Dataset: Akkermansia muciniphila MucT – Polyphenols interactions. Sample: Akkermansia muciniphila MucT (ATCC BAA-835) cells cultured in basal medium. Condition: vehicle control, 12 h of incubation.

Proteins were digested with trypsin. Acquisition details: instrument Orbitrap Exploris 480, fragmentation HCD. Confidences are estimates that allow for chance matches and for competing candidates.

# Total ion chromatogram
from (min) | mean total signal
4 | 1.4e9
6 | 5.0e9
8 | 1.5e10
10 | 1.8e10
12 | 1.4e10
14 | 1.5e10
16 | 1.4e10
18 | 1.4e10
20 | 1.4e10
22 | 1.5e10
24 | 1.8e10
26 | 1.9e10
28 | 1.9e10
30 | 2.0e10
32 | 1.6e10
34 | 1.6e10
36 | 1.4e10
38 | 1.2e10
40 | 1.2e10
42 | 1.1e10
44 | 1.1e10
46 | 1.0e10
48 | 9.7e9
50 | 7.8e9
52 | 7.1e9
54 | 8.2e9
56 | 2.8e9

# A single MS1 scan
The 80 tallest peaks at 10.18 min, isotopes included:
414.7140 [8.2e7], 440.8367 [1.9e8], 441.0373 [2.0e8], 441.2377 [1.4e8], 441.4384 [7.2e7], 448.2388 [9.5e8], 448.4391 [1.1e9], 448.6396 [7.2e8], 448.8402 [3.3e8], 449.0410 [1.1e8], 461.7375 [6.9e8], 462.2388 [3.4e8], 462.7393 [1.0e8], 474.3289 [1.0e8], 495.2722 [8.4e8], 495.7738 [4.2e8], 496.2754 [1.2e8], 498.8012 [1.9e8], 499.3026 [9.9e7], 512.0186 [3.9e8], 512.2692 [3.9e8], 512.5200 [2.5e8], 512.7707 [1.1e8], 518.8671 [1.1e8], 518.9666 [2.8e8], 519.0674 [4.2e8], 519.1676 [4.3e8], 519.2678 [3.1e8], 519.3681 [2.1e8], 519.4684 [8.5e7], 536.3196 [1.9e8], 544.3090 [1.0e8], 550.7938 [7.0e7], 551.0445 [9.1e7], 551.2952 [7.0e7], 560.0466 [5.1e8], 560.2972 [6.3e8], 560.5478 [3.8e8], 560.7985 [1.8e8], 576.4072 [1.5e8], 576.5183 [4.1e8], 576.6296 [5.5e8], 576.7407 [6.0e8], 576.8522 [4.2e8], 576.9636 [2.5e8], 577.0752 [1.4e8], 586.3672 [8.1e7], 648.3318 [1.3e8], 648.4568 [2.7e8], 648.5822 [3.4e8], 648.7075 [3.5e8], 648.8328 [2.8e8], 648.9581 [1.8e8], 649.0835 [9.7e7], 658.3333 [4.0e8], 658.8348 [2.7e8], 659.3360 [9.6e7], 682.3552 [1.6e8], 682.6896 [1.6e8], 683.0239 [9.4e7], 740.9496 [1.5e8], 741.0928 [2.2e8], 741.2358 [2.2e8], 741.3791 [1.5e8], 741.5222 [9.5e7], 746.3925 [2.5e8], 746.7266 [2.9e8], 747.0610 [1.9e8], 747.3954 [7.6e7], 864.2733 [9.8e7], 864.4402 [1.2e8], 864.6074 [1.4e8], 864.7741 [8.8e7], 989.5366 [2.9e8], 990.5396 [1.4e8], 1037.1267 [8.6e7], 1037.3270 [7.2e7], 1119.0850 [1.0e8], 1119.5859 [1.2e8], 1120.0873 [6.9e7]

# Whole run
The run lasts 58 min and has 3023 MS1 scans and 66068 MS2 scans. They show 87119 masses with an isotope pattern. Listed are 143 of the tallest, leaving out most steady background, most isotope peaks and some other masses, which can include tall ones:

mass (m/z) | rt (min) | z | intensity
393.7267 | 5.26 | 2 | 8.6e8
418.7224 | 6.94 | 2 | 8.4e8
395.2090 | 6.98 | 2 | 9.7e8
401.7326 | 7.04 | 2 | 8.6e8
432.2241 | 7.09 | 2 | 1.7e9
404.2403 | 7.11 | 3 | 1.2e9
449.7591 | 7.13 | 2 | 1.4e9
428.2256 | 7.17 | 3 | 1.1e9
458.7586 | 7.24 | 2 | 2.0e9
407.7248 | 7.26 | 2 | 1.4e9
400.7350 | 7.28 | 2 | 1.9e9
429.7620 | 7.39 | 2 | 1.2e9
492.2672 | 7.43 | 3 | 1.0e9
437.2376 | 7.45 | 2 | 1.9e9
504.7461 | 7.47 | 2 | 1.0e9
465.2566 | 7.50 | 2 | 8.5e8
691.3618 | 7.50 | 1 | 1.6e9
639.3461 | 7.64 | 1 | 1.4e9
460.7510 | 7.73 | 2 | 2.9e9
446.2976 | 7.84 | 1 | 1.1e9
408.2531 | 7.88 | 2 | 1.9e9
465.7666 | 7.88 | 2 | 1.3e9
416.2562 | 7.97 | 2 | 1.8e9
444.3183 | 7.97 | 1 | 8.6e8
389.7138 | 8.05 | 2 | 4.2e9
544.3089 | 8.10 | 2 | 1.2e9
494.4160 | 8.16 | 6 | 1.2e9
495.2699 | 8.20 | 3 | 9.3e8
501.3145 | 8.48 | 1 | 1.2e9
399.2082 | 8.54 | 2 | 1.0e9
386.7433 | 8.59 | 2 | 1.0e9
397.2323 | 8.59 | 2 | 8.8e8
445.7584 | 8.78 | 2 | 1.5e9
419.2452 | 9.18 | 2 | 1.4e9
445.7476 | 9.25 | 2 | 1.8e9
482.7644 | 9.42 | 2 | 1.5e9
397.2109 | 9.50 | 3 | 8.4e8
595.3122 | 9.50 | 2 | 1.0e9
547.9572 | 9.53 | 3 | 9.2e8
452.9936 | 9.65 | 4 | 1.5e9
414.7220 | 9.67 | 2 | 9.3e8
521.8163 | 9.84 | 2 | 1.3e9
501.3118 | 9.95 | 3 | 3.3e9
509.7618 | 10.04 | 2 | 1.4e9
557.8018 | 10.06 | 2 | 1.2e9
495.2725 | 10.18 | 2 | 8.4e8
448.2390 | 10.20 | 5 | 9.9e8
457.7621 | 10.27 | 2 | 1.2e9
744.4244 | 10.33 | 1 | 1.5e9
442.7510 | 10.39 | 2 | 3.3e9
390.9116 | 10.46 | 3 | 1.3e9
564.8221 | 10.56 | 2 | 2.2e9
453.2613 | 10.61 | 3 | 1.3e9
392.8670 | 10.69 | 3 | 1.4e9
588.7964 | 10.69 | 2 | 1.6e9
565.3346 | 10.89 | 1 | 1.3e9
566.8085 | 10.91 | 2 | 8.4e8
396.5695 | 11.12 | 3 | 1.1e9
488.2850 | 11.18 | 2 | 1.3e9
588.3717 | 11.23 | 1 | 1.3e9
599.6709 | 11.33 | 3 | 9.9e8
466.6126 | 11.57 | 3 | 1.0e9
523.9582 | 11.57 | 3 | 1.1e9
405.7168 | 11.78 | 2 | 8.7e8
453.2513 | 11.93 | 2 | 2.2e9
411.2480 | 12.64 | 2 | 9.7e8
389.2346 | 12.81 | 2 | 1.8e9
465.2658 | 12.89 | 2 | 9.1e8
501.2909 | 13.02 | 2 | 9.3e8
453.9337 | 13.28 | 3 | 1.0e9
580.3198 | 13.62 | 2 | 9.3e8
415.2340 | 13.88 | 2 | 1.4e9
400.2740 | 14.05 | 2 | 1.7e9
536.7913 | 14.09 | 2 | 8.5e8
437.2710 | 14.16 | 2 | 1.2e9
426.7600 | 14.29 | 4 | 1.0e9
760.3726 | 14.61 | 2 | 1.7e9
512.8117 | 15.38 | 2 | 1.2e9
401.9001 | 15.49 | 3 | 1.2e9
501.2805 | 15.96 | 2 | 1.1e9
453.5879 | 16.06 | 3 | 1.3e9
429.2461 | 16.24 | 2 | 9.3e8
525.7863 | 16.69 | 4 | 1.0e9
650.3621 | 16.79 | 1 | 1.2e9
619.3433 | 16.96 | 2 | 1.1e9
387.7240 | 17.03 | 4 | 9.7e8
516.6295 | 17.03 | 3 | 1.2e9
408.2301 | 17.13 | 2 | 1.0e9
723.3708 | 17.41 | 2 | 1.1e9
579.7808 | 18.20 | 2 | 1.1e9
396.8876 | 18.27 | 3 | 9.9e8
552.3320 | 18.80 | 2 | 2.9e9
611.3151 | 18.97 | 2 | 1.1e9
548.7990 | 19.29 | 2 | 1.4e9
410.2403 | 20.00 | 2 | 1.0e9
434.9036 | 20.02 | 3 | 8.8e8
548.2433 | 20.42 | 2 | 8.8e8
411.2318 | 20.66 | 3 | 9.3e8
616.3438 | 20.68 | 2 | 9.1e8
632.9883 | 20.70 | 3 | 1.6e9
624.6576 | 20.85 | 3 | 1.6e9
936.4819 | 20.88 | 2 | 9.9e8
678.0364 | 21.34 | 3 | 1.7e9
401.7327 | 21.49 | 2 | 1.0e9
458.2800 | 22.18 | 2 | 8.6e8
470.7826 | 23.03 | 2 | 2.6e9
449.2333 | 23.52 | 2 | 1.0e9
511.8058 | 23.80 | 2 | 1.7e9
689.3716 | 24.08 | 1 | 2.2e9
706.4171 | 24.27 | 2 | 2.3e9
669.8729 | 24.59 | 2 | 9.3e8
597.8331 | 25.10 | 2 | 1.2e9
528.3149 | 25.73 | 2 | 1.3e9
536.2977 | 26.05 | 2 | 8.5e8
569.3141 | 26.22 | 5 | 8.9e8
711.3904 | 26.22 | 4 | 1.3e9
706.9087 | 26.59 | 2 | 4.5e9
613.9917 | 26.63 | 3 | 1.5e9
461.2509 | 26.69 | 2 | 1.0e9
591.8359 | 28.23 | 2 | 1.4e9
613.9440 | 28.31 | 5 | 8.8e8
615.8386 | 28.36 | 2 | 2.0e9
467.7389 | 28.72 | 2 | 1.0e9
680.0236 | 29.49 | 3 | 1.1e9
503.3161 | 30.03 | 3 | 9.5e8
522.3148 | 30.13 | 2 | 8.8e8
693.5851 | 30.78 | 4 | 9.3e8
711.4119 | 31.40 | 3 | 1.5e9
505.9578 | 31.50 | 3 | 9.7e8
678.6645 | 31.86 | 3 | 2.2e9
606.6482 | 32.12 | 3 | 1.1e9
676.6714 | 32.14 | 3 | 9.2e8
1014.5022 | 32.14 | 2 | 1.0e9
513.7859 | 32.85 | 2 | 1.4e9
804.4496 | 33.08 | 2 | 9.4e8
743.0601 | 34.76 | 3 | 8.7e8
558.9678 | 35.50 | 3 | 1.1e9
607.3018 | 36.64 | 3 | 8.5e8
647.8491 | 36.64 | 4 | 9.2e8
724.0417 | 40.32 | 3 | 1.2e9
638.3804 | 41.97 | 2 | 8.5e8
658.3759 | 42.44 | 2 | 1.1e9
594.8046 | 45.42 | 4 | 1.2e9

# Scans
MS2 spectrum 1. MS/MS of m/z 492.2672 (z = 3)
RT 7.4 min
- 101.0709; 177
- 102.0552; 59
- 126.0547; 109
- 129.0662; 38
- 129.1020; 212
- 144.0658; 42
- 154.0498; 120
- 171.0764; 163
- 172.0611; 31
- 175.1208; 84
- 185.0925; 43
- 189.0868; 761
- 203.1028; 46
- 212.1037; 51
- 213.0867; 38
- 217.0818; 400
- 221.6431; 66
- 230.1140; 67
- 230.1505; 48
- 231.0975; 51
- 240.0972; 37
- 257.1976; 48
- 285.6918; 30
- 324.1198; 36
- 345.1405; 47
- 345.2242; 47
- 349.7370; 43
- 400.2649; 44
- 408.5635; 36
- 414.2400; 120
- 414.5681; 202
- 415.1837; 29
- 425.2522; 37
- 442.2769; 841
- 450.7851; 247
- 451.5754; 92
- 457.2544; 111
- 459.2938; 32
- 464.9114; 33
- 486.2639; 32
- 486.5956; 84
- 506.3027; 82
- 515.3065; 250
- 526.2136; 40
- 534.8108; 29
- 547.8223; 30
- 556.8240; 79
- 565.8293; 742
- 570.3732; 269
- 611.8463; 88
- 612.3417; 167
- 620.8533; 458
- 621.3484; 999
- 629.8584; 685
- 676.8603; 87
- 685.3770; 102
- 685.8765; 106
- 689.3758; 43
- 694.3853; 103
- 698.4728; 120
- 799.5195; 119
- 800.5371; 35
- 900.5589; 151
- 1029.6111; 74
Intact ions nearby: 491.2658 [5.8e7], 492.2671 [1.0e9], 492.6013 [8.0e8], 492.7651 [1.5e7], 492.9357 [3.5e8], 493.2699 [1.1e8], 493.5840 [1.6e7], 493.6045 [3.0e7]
Identified fragments: 101.0709 [immonium Q], 102.0552 [immonium E], 175.1208 [y1], 185.0925 [int TT-H2O], 189.0868 [a2], 203.1028 [int TT], 212.1037 [int QT-H2O], 213.0867 [int TE-H2O], 217.0818 [b2], 221.6431 [y4++], 230.1140 [int QT], 230.1505 [int TK], 231.0975 [int TE], 257.1976 [int KK], 285.6918 [y5++], 345.1405 [b3], 345.2242 [y3], 349.7370 [y6++], 400.2649 [y7++], 425.2522 [y4-NH3], 442.2769 [y4], 450.7851 [y8++], 459.2938 [int TTKK], 486.2639 [precursor-H2O+++], 486.5956 [precursor-NH3+++], 506.3027 [y9-H2O++], 515.3065 [y9++], 556.8240 [y10-H2O++], 565.8293 [y10++], 570.3732 [y5], 620.8533 [y11-H2O++], 621.3484 [y11-NH3++], 629.8584 [y11++], 685.3770 [y12-H2O++], 685.8765 [y12-NH3++], 694.3853 [y12++], 698.4728 [y6], 799.5195 [y7], 900.5589 [y8], 1029.6111 [y9]
Top candidate: SEQTETTKKPGLR
ID confidence: very strong, 99%
From: Small ribosomal subunit protein uS17 (rpsQ, B2UMT0)

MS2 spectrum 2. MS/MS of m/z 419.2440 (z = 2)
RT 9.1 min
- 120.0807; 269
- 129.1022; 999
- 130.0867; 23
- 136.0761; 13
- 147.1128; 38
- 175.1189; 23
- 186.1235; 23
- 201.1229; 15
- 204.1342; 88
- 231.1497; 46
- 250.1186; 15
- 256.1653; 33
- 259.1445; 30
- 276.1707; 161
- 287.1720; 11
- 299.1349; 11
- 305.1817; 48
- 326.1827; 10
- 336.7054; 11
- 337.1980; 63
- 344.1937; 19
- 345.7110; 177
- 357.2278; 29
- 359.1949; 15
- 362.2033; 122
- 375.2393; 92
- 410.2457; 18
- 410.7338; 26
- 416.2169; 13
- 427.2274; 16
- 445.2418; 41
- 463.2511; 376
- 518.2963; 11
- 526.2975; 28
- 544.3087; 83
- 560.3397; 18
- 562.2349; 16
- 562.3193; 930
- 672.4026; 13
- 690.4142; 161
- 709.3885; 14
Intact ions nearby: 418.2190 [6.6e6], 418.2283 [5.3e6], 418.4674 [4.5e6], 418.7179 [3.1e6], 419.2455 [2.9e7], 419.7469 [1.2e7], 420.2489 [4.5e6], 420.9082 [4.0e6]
Identified fragments: 120.0807 [immonium F], 129.1022 [y1-H2O], 130.0867 [y1-NH3], 147.1128 [y1], 186.1235 [y2-H2O], 201.1229 [int VT], 204.1342 [y2], 259.1445 [b2-NH3], 276.1707 [b2], 287.1720 [y3-H2O], 305.1817 [y3], 336.7054 [y7-H2O++], 337.1980 [y7-NH3++], 344.1937 [y4-H2O], 345.7110 [y7++], 357.2278 [b3-H2O], 359.1949 [int VTGT], 362.2033 [y4], 375.2393 [b3], 410.7338 [precursor-NH3++], 445.2418 [y5-H2O], 463.2511 [y5], 544.3087 [y6-H2O], 562.3193 [y6], 672.4026 [y7-H2O], 690.4142 [y7]
Top candidate: FKVTGTGK
ID confidence: very strong, 99%
From: Large ribosomal subunit protein bL35 (rpmI, B2ULJ0)

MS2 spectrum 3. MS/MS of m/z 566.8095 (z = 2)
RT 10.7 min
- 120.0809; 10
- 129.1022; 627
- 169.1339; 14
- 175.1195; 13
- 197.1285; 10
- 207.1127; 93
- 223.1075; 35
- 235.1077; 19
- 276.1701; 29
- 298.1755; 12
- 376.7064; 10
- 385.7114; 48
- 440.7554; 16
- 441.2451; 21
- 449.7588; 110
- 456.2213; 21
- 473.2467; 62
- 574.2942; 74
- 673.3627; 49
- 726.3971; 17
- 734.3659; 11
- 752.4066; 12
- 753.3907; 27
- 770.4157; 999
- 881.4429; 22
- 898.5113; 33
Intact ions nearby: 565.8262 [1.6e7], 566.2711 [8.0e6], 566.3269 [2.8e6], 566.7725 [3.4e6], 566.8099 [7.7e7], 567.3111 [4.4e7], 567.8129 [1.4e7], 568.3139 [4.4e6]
Identified fragments: 120.0809 [immonium F], 169.1339 [int PV-CO], 175.1195 [y1], 197.1285 [int PV], 207.1127 [a2], 235.1077 [b2], 276.1701 [int FK], 298.1755 [int PVT], 376.7064 [y7-H2O++], 385.7114 [y7++], 440.7554 [y8-H2O++], 441.2451 [y8-NH3++], 449.7588 [y8++], 456.2213 [y4-NH3], 473.2467 [y4], 574.2942 [y5], 673.3627 [y6], 752.4066 [y7-H2O], 753.3907 [y7-NH3], 770.4157 [y7], 898.5113 [y8]
Top candidate: SFKPVTPSNR
ID confidence: very strong, 99%
From: Large ribosomal subunit protein uL2 (rplB, B2UMT7)

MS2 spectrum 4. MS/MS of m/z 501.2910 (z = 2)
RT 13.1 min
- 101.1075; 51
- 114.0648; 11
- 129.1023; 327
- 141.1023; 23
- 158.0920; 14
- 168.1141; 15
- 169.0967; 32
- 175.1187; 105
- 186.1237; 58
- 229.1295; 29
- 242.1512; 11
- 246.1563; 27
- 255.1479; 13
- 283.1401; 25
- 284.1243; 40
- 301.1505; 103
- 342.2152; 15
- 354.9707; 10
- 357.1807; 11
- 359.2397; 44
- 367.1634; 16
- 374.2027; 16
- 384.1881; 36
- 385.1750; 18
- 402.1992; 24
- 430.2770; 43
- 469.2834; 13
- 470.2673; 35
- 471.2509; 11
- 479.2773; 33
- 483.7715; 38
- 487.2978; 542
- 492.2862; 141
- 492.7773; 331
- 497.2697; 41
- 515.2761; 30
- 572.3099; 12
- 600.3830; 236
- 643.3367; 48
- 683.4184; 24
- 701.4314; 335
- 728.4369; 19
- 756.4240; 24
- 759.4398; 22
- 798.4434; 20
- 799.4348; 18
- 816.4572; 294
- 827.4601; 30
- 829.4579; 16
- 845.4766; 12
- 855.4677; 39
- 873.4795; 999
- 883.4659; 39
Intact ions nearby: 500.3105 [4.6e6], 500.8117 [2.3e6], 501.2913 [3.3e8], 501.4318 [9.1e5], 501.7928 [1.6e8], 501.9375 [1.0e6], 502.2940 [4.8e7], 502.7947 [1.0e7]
Identified fragments: 101.1075 [a1], 158.0920 [y1-NH3], 168.1141 [b2-H2O], 169.0967 [b2-NH3], 175.1187 [y1], 186.1237 [b2], 229.1295 [y2-NH3], 242.1512 [int LGA], 246.1563 [y2], 283.1401 [b3-H2O], 284.1243 [b3-NH3], 301.1505 [b3], 342.2152 [y3-NH3], 359.2397 [y3], 374.2027 [a4], 384.1881 [b4-H2O], 385.1750 [b4-NH3], 402.1992 [b4], 430.2770 [y4], 470.2673 [y5-NH3], 487.2978 [y5], 492.2862 [precursor-H2O++], 492.7773 [precursor-NH3++], 497.2697 [b5-H2O], 600.3830 [y6], 643.3367 [b7], 683.4184 [y7-H2O], 701.4314 [y7], 756.4240 [b8], 798.4434 [y8-H2O], 799.4348 [y8-NH3], 816.4572 [y8], 827.4601 [b9], 855.4677 [y9-H2O], 873.4795 [y9]
Top candidate: KGDTLGAIAR
ID confidence: very strong, 99%
From: Peptidoglycan-binding LysM (Amuc_0821, B2UQB9)

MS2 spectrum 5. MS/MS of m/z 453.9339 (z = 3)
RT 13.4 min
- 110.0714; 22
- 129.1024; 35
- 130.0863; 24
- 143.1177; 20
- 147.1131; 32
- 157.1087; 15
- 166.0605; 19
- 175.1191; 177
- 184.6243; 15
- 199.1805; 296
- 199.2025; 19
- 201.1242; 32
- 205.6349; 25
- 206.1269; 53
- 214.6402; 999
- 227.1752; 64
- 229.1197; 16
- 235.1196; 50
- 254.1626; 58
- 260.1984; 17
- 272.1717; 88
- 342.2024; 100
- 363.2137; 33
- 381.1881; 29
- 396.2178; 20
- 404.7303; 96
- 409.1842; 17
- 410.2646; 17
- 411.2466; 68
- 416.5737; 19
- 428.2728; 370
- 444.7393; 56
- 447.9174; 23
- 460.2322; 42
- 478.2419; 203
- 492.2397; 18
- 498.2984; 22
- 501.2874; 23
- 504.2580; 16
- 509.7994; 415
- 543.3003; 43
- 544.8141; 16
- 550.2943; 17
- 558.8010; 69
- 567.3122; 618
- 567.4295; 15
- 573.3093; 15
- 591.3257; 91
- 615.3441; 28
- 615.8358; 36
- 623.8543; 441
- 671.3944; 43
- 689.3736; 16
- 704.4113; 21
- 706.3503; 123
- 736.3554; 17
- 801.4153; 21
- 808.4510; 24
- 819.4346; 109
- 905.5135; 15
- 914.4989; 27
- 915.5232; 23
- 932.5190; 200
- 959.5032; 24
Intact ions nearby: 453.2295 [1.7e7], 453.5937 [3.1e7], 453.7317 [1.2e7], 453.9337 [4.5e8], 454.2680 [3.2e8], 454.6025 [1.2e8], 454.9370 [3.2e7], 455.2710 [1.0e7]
Identified fragments: 110.0714 [immonium H], 157.1087 [y1-H2O], 175.1191 [y1], 199.1805 [a2], 201.1242 [int LD-CO], 206.1269 [y3-NH3++], 214.6402 [y3++], 227.1752 [b2], 229.1197 [int LD], 235.1196 [int PH], 254.1626 [int PR], 342.2024 [b3], 363.2137 [int PHK], 381.1881 [int HKD], 396.2178 [y6-NH3++], 404.7303 [y6++], 410.2646 [y3-H2O], 411.2466 [y3-NH3], 428.2728 [y3], 444.7393 [y7-NH3++], 478.2419 [int PHKD], 501.2874 [y8-NH3++], 509.7994 [y8++], 543.3003 [y4], 558.8010 [y9-NH3++], 567.3122 [y9++], 615.3441 [y10-NH3++], 623.8543 [y10++], 671.3944 [y5], 808.4510 [y6], 905.5135 [y7], 932.5190 [b8]
Top candidate: ILDLPHKDPRR
ID confidence: very strong, 99%
From: Glyceraldehyde-3-phosphate dehydrogenase (Amuc_1417, B2UKW7)

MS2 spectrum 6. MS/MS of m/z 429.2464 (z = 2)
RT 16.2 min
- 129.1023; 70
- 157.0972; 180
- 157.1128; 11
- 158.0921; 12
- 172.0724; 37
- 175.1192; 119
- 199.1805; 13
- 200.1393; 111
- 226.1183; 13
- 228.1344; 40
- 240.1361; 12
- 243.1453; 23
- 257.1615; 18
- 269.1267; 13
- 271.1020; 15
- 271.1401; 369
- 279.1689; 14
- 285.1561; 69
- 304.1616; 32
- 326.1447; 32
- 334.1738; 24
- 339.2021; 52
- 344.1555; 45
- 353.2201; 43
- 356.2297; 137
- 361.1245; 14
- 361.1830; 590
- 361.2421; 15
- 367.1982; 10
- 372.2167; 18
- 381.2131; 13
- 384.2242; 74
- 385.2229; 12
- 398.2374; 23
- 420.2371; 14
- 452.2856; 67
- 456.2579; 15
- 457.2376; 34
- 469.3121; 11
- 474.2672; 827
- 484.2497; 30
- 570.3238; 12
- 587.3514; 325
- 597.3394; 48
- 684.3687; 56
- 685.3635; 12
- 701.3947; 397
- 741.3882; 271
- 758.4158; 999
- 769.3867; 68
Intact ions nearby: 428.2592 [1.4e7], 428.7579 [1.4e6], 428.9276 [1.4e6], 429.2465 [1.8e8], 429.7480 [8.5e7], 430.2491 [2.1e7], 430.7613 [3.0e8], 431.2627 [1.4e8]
Identified fragments: 129.1023 [a2], 157.0972 [b2], 158.0921 [y1-NH3], 172.0724 [int GN], 175.1192 [y1], 200.1393 [int NL-CO], 228.1344 [int NL], 243.1453 [a3], 271.1401 [b3], 285.1561 [int GNL], 304.1616 [y2], 344.1555 [y3-NH3], 356.2297 [a4], 361.1830 [y3], 367.1982 [b4-NH3], 384.2242 [b4], 398.2374 [int GNLI], 420.2371 [precursor-H2O++], 456.2579 [y4-H2O], 457.2376 [y4-NH3], 474.2672 [y4], 570.3238 [y5-NH3], 587.3514 [y5], 684.3687 [y6-NH3], 701.3947 [y6], 741.3882 [y7-NH3], 758.4158 [y7]
Top candidate: VGNLIGER
ID confidence: very strong, 99%
From: Large ribosomal subunit protein uL18 (rplR, B2UQM6)

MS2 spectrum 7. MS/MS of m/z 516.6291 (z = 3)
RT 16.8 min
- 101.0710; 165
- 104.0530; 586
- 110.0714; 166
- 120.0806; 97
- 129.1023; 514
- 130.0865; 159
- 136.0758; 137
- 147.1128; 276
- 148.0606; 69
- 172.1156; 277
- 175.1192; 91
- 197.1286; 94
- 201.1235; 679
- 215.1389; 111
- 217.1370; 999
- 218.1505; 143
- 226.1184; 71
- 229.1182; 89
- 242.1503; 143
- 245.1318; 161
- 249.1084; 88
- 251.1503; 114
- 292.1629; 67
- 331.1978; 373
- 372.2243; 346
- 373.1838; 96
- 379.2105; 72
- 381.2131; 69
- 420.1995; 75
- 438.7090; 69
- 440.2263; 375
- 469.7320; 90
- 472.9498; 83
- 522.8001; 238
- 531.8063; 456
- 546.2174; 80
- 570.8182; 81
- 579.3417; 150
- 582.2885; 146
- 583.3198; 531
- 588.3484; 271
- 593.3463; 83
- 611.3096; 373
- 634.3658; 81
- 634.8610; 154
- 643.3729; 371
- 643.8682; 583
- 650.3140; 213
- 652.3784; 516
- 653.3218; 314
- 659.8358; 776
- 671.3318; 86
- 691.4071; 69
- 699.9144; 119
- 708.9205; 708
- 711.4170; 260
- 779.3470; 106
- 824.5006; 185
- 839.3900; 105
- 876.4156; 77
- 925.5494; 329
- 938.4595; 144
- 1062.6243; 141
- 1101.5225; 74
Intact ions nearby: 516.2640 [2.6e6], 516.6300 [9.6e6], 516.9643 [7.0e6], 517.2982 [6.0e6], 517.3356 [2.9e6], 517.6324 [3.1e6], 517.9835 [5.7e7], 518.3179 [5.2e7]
Identified fragments: 101.0710 [immonium Q], 104.0530 [immonium M], 110.0714 [immonium H], 129.1023 [y1-H2O], 130.0865 [y1-NH3], 147.1128 [y1], 197.1286 [int TI-H2O], 201.1235 [y2-NH3], 215.1389 [int TI], 217.1370 [a2], 218.1505 [y2], 226.1184 [int PGA], 242.1503 [int LQ], 245.1318 [b2], 251.1503 [int LH], 292.1629 [y6++], 372.2243 [y4], 379.2105 [int QLH], 472.9498 [y13+++], 522.8001 [b9-H2O++], 531.8063 [b9++], 579.3417 [y11-H2O++], 583.3198 [y6], 588.3484 [y11++], 643.3729 [y12-H2O++], 643.8682 [y12-NH3++], 652.3784 [y12++], 699.9144 [y13-H2O++], 708.9205 [y13++], 711.4170 [y7], 824.5006 [y8], 925.5494 [y9], 1062.6243 [b9]
Top candidate: MLQLHTIKPNPGAK
ID confidence: very strong, 99%
From: Large ribosomal subunit protein uL15 (rplO, B2UQM8)

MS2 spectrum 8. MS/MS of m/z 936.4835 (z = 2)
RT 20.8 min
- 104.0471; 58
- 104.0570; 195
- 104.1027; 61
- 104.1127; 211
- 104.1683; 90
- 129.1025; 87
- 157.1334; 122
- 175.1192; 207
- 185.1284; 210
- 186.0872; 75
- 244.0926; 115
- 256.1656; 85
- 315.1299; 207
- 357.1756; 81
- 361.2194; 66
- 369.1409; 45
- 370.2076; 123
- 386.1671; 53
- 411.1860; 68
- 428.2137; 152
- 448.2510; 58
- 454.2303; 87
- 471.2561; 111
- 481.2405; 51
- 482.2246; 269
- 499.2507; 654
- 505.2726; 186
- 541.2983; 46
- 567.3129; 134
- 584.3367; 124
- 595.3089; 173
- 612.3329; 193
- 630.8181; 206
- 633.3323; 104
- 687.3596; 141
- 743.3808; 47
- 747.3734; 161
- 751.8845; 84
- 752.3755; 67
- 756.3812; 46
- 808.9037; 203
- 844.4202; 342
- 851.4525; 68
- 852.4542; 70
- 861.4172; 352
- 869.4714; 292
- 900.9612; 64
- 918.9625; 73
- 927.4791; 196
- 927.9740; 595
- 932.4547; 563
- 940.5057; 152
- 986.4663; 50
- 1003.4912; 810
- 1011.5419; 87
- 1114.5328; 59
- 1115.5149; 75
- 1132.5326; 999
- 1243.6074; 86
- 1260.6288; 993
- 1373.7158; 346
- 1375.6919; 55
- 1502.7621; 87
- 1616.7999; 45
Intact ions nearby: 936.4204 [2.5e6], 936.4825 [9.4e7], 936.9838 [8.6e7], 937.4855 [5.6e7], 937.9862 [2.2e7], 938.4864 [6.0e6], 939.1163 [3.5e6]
Identified fragments: 157.1334 [a2], 175.1192 [y1], 185.1284 [b2], 186.0872 [int AN], 244.0926 [int NE], 256.1656 [b3], 315.1299 [int ANE], 357.1756 [int NEI], 361.2194 [y3], 370.2076 [b4], 386.1671 [int EAAN], 428.2137 [int LANE], 448.2510 [y4], 471.2561 [a5], 481.2405 [b5-H2O], 482.2246 [b5-NH3], 499.2507 [b5], 505.2726 [y5], 584.3367 [a6], 595.3089 [b6-NH3], 612.3329 [b6], 630.8181 [y12++], 633.3323 [y6], 687.3596 [y13++], 747.3734 [y7], 751.8845 [y14++], 756.3812 [b15++], 808.9037 [y15++], 844.4202 [y16++], 852.4542 [b8-NH3], 861.4172 [y8], 869.4714 [b8], 900.9612 [y17++], 927.4791 [precursor-H2O++], 927.9740 [precursor-NH3++], 932.4547 [y9], 940.5057 [b9], 986.4663 [y10-NH3], 1003.4912 [y10], 1011.5419 [b10], 1114.5328 [y11-H2O], 1115.5149 [y11-NH3], 1132.5326 [y11], 1243.6074 [y12-NH3], 1260.6288 [y12], 1373.7158 [y13], 1502.7621 [y14], 1616.7999 [y15]
Top candidate: ALANEIKEAANNQGSSVR
ID confidence: very strong, 99%
From: Small ribosomal subunit protein uS7 (rpsG, B2UMU3)

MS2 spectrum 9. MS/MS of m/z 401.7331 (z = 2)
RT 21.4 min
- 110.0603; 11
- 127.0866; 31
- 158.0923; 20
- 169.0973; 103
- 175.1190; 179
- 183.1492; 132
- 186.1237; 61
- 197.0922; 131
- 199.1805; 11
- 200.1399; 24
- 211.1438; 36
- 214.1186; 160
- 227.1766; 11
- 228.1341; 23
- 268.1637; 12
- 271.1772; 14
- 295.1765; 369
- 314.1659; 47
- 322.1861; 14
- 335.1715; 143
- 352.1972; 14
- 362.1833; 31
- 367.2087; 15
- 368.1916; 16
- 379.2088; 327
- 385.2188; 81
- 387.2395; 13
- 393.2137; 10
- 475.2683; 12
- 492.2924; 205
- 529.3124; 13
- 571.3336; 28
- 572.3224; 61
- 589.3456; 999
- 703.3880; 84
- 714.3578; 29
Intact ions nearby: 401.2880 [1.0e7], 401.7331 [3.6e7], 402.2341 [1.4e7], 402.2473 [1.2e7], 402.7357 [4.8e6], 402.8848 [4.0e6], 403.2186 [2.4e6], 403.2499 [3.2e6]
Identified fragments: 158.0923 [y1-NH3], 175.1190 [y1], 183.1492 [int PI-CO], 186.1237 [a2], 197.0922 [b2-NH3], 211.1438 [int PI], 214.1186 [b2], 268.1637 [int PIG], 295.1765 [y5++], 322.1861 [y2], 352.1972 [y6++], 362.1833 [y3-NH3], 379.2088 [y3], 475.2683 [y4-NH3], 492.2924 [y4], 572.3224 [y5-NH3], 589.3456 [y5], 703.3880 [y6]
Top candidate: VNPIGFR
ID confidence: very strong, 99%
From: Small ribosomal subunit protein uS3 (rpsC, B2UMT3)

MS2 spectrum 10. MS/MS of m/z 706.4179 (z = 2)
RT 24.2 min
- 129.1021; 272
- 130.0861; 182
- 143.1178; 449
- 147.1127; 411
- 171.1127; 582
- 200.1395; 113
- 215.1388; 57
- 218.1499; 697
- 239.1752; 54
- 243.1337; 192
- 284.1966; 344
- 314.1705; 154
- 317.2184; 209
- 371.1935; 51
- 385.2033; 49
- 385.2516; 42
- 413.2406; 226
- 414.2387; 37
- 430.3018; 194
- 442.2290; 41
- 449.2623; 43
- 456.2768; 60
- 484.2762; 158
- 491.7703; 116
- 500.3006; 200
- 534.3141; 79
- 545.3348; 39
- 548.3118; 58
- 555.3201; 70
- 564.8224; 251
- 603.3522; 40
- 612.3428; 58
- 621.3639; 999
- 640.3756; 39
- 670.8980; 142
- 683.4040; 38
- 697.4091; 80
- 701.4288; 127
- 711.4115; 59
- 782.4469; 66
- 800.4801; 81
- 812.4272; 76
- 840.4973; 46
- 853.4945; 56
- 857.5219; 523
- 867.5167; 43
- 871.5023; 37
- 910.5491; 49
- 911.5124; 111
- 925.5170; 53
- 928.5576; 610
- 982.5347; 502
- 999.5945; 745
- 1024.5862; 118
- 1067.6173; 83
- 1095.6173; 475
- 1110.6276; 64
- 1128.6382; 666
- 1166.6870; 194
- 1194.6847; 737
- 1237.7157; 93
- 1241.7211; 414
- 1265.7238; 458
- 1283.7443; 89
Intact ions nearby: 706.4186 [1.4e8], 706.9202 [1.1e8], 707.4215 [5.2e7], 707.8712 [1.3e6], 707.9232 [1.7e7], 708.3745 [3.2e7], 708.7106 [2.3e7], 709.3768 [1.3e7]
Identified fragments: 129.1021 [y1-H2O], 130.0861 [y1-NH3], 143.1178 [a2], 147.1127 [y1], 171.1127 [b2], 200.1395 [y2-H2O], 215.1388 [int LE-CO], 218.1499 [y2], 243.1337 [int LE], 284.1966 [b3], 314.1705 [int LEA], 317.2184 [y3], 413.2406 [b4], 430.3018 [y4], 484.2762 [b5], 491.7703 [b10++], 500.3006 [y10++], 545.3348 [y5], 548.3118 [b11++], 564.8224 [y11++], 621.3639 [y12++], 670.8980 [y13++], 697.4091 [precursor-H2O++], 701.4288 [y6], 840.4973 [y8-NH3], 857.5219 [y8], 910.5491 [y9-H2O], 928.5576 [y9], 982.5347 [b10], 999.5945 [y10], 1067.6173 [a11], 1095.6173 [b11], 1110.6276 [y11-H2O], 1128.6382 [y11], 1166.6870 [a12], 1194.6847 [b12], 1241.7211 [y12], 1265.7238 [b13]
Top candidate: AVLEAAGVRDIVAK
ID confidence: very strong, 99%
From: Small ribosomal subunit protein uS5 (rpsE, A0A2N8I790)

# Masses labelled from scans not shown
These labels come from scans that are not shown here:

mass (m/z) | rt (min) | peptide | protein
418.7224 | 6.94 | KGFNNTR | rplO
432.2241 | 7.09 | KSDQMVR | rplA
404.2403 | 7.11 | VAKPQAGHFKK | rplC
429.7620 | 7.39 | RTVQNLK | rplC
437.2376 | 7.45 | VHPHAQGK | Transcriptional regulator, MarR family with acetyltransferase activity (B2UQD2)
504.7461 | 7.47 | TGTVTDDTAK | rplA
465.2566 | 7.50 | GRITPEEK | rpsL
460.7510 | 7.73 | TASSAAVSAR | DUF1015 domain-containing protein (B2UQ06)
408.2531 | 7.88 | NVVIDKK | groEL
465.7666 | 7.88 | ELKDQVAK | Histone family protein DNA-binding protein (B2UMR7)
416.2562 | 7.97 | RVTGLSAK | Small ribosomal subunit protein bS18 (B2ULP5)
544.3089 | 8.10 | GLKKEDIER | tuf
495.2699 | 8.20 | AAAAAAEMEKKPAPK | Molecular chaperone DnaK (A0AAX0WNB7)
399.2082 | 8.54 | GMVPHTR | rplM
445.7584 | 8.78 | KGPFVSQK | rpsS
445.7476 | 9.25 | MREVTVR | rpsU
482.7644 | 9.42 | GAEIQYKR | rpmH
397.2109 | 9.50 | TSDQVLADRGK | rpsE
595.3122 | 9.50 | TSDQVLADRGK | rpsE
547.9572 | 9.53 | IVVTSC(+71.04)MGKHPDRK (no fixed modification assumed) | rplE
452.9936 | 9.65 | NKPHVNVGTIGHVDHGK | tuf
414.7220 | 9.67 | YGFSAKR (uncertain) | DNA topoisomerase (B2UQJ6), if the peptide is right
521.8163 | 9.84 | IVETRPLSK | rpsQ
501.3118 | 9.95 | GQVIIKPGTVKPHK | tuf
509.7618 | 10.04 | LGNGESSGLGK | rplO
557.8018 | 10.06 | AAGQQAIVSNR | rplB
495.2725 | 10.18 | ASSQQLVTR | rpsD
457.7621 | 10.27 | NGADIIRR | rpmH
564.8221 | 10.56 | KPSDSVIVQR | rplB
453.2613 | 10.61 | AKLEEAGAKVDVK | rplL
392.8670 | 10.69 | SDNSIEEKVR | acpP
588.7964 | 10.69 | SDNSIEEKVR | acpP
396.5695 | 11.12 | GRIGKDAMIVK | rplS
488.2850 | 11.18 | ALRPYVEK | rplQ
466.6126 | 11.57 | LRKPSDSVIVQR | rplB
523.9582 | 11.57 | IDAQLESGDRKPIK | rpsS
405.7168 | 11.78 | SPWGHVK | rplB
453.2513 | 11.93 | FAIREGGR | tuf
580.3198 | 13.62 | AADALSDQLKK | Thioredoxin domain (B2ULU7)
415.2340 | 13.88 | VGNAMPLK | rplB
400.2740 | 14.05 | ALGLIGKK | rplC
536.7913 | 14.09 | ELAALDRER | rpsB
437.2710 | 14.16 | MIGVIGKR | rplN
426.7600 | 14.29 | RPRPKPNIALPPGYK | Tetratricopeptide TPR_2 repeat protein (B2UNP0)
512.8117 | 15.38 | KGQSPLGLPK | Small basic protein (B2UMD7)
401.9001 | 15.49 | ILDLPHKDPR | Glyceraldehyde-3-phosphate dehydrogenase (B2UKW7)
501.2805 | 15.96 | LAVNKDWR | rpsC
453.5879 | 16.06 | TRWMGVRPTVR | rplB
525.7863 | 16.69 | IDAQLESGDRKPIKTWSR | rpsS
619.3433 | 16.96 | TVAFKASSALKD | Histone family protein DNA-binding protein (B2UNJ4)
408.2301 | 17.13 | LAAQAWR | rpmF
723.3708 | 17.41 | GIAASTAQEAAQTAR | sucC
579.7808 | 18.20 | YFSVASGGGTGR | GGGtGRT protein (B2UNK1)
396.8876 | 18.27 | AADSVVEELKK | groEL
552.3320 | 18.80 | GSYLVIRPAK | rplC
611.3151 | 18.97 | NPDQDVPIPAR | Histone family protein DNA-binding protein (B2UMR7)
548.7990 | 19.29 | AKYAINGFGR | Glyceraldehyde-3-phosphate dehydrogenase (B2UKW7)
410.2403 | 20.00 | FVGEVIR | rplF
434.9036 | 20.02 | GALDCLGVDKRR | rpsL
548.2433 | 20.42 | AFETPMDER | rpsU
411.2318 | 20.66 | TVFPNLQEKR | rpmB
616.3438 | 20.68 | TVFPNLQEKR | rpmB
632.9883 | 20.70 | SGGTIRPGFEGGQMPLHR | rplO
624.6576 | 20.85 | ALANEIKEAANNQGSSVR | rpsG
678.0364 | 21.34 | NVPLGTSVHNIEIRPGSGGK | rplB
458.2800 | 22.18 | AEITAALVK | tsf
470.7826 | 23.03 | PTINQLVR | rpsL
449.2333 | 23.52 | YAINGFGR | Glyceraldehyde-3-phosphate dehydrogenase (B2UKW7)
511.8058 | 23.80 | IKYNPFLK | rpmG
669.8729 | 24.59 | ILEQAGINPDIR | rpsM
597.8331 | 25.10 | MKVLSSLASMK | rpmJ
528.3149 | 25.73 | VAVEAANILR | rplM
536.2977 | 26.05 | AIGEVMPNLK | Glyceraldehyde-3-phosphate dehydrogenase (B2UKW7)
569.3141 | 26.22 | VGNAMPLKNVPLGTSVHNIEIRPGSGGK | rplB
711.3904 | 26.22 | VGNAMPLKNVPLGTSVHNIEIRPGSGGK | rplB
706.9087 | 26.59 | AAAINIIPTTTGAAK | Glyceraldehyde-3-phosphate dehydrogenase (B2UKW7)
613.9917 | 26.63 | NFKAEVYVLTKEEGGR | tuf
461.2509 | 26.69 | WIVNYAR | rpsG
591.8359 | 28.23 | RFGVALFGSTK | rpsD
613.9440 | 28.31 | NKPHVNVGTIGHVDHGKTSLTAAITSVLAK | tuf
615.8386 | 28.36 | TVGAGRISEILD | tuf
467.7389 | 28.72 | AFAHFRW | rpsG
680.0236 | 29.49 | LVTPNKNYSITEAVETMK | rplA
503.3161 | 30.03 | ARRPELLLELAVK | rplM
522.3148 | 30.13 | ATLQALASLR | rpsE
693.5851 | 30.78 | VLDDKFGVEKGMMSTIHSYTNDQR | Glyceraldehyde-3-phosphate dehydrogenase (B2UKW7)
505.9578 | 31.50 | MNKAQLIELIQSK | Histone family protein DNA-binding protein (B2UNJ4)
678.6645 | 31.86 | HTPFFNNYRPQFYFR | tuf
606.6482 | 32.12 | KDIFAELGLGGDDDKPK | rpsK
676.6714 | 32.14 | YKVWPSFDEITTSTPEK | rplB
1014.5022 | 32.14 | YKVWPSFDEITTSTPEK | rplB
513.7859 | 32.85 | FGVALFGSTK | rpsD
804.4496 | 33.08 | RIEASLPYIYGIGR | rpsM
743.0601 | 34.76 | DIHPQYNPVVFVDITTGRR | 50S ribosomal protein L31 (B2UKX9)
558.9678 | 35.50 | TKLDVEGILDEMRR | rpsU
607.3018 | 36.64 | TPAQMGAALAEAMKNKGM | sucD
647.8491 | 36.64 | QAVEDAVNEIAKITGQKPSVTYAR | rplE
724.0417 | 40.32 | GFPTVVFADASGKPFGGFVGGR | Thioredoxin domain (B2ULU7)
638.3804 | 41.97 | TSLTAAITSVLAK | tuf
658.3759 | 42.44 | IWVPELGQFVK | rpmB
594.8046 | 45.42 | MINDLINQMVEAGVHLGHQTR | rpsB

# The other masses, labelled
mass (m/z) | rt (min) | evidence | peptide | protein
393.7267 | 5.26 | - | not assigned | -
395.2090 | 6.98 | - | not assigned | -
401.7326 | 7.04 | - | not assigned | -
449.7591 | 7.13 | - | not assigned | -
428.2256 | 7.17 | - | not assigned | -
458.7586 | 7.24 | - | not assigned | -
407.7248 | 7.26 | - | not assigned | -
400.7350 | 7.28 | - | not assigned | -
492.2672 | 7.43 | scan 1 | SEQTETTKKPGLR | rpsQ
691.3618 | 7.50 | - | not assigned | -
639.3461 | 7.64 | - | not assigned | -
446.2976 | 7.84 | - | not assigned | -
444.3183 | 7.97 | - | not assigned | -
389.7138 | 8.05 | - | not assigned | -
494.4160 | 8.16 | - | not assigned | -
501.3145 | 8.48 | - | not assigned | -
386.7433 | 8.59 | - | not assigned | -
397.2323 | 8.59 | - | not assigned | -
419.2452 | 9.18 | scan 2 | FKVTGTGK | rpmI
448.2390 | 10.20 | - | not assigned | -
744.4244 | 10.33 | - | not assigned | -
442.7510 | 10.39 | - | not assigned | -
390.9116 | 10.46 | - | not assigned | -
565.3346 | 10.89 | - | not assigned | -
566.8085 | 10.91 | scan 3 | SFKPVTPSNR | rplB
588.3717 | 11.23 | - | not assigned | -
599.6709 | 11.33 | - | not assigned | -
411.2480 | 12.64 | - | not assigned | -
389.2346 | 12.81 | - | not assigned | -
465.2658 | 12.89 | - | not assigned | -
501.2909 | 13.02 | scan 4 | KGDTLGAIAR | Peptidoglycan-binding LysM (B2UQB9)
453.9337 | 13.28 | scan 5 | ILDLPHKDPRR | Glyceraldehyde-3-phosphate dehydrogenase (B2UKW7)
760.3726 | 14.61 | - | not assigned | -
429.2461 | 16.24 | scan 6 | VGNLIGER | rplR
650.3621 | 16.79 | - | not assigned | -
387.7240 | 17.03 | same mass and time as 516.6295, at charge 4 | MLQLHTIKPNPGAK | rplO
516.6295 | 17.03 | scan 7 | MLQLHTIKPNPGAK | rplO
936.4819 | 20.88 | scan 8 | ALANEIKEAANNQGSSVR | rpsG
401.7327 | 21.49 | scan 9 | VNPIGFR | rpsC
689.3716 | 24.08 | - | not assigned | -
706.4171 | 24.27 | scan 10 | AVLEAAGVRDIVAK | rpsE
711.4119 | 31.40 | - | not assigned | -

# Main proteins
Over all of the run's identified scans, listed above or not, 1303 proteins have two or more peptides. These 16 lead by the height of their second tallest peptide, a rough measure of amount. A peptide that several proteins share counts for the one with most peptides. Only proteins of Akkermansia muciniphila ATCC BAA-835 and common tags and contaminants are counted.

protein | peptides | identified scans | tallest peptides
Elongation factor Tu (tuf, B2UQY9) | 76 | 327 | 3.3e9 2.2e9 2.2e9
Large ribosomal subunit protein uL2 (rplB, B2UMT7) | 72 | 223 | 2.2e9 1.7e9 1.4e9
Large ribosomal subunit protein uL3 (rplC, B2UMU0) | 57 | 122 | 2.9e9 1.7e9 1.2e9
Small ribosomal subunit protein uS4 (rpsD, B2UNG3) | 43 | 187 | 1.4e9 1.4e9 8.4e8
Glyceraldehyde-3-phosphate dehydrogenase (Amuc_1417, B2UKW7) | 46 | 130 | 4.5e9 1.4e9 1.2e9
Large ribosomal subunit protein uL15 (rplO, B2UQM8) | 47 | 107 | 1.6e9 1.4e9 1.2e9
Large ribosomal subunit protein bL34 (rpmH, B2URJ7) | 12 | 21 | 1.5e9 1.2e9 2.8e8
Large ribosomal subunit protein uL1 (rplA, B2UQY5) | 48 | 193 | 1.7e9 1.1e9 1.0e9
Small ribosomal subunit protein bS21 (rpsU, B2UNE2) | 25 | 77 | 1.8e9 1.1e9 8.8e8
Small ribosomal subunit protein uS19 (rpsS, B2UMT6) | 22 | 48 | 1.5e9 1.1e9 1.0e9
Histone family protein DNA-binding protein (Amuc_0281, B2UMR7) | 12 | 30 | 1.3e9 1.1e9 7.9e8
Large ribosomal subunit protein uL13 (rplM, B2URH4) | 50 | 165 | 1.3e9 1.0e9 9.5e8
Small ribosomal subunit protein uS5 (rpsE, A0A2N8I790) | 59 | 140 | 2.3e9 1.0e9 8.8e8
Small ribosomal subunit protein uS7 (rpsG, B2UMU3) | 50 | 127 | 1.6e9 1.0e9 1.0e9
Small ribosomal subunit protein uS3 (rpsC, B2UMT3) | 46 | 112 | 1.1e9 1.0e9 8.1e8
Small ribosomal subunit protein uS17 (rpsQ, B2UMT0) | 37 | 78 | 1.3e9 1.0e9 6.3e8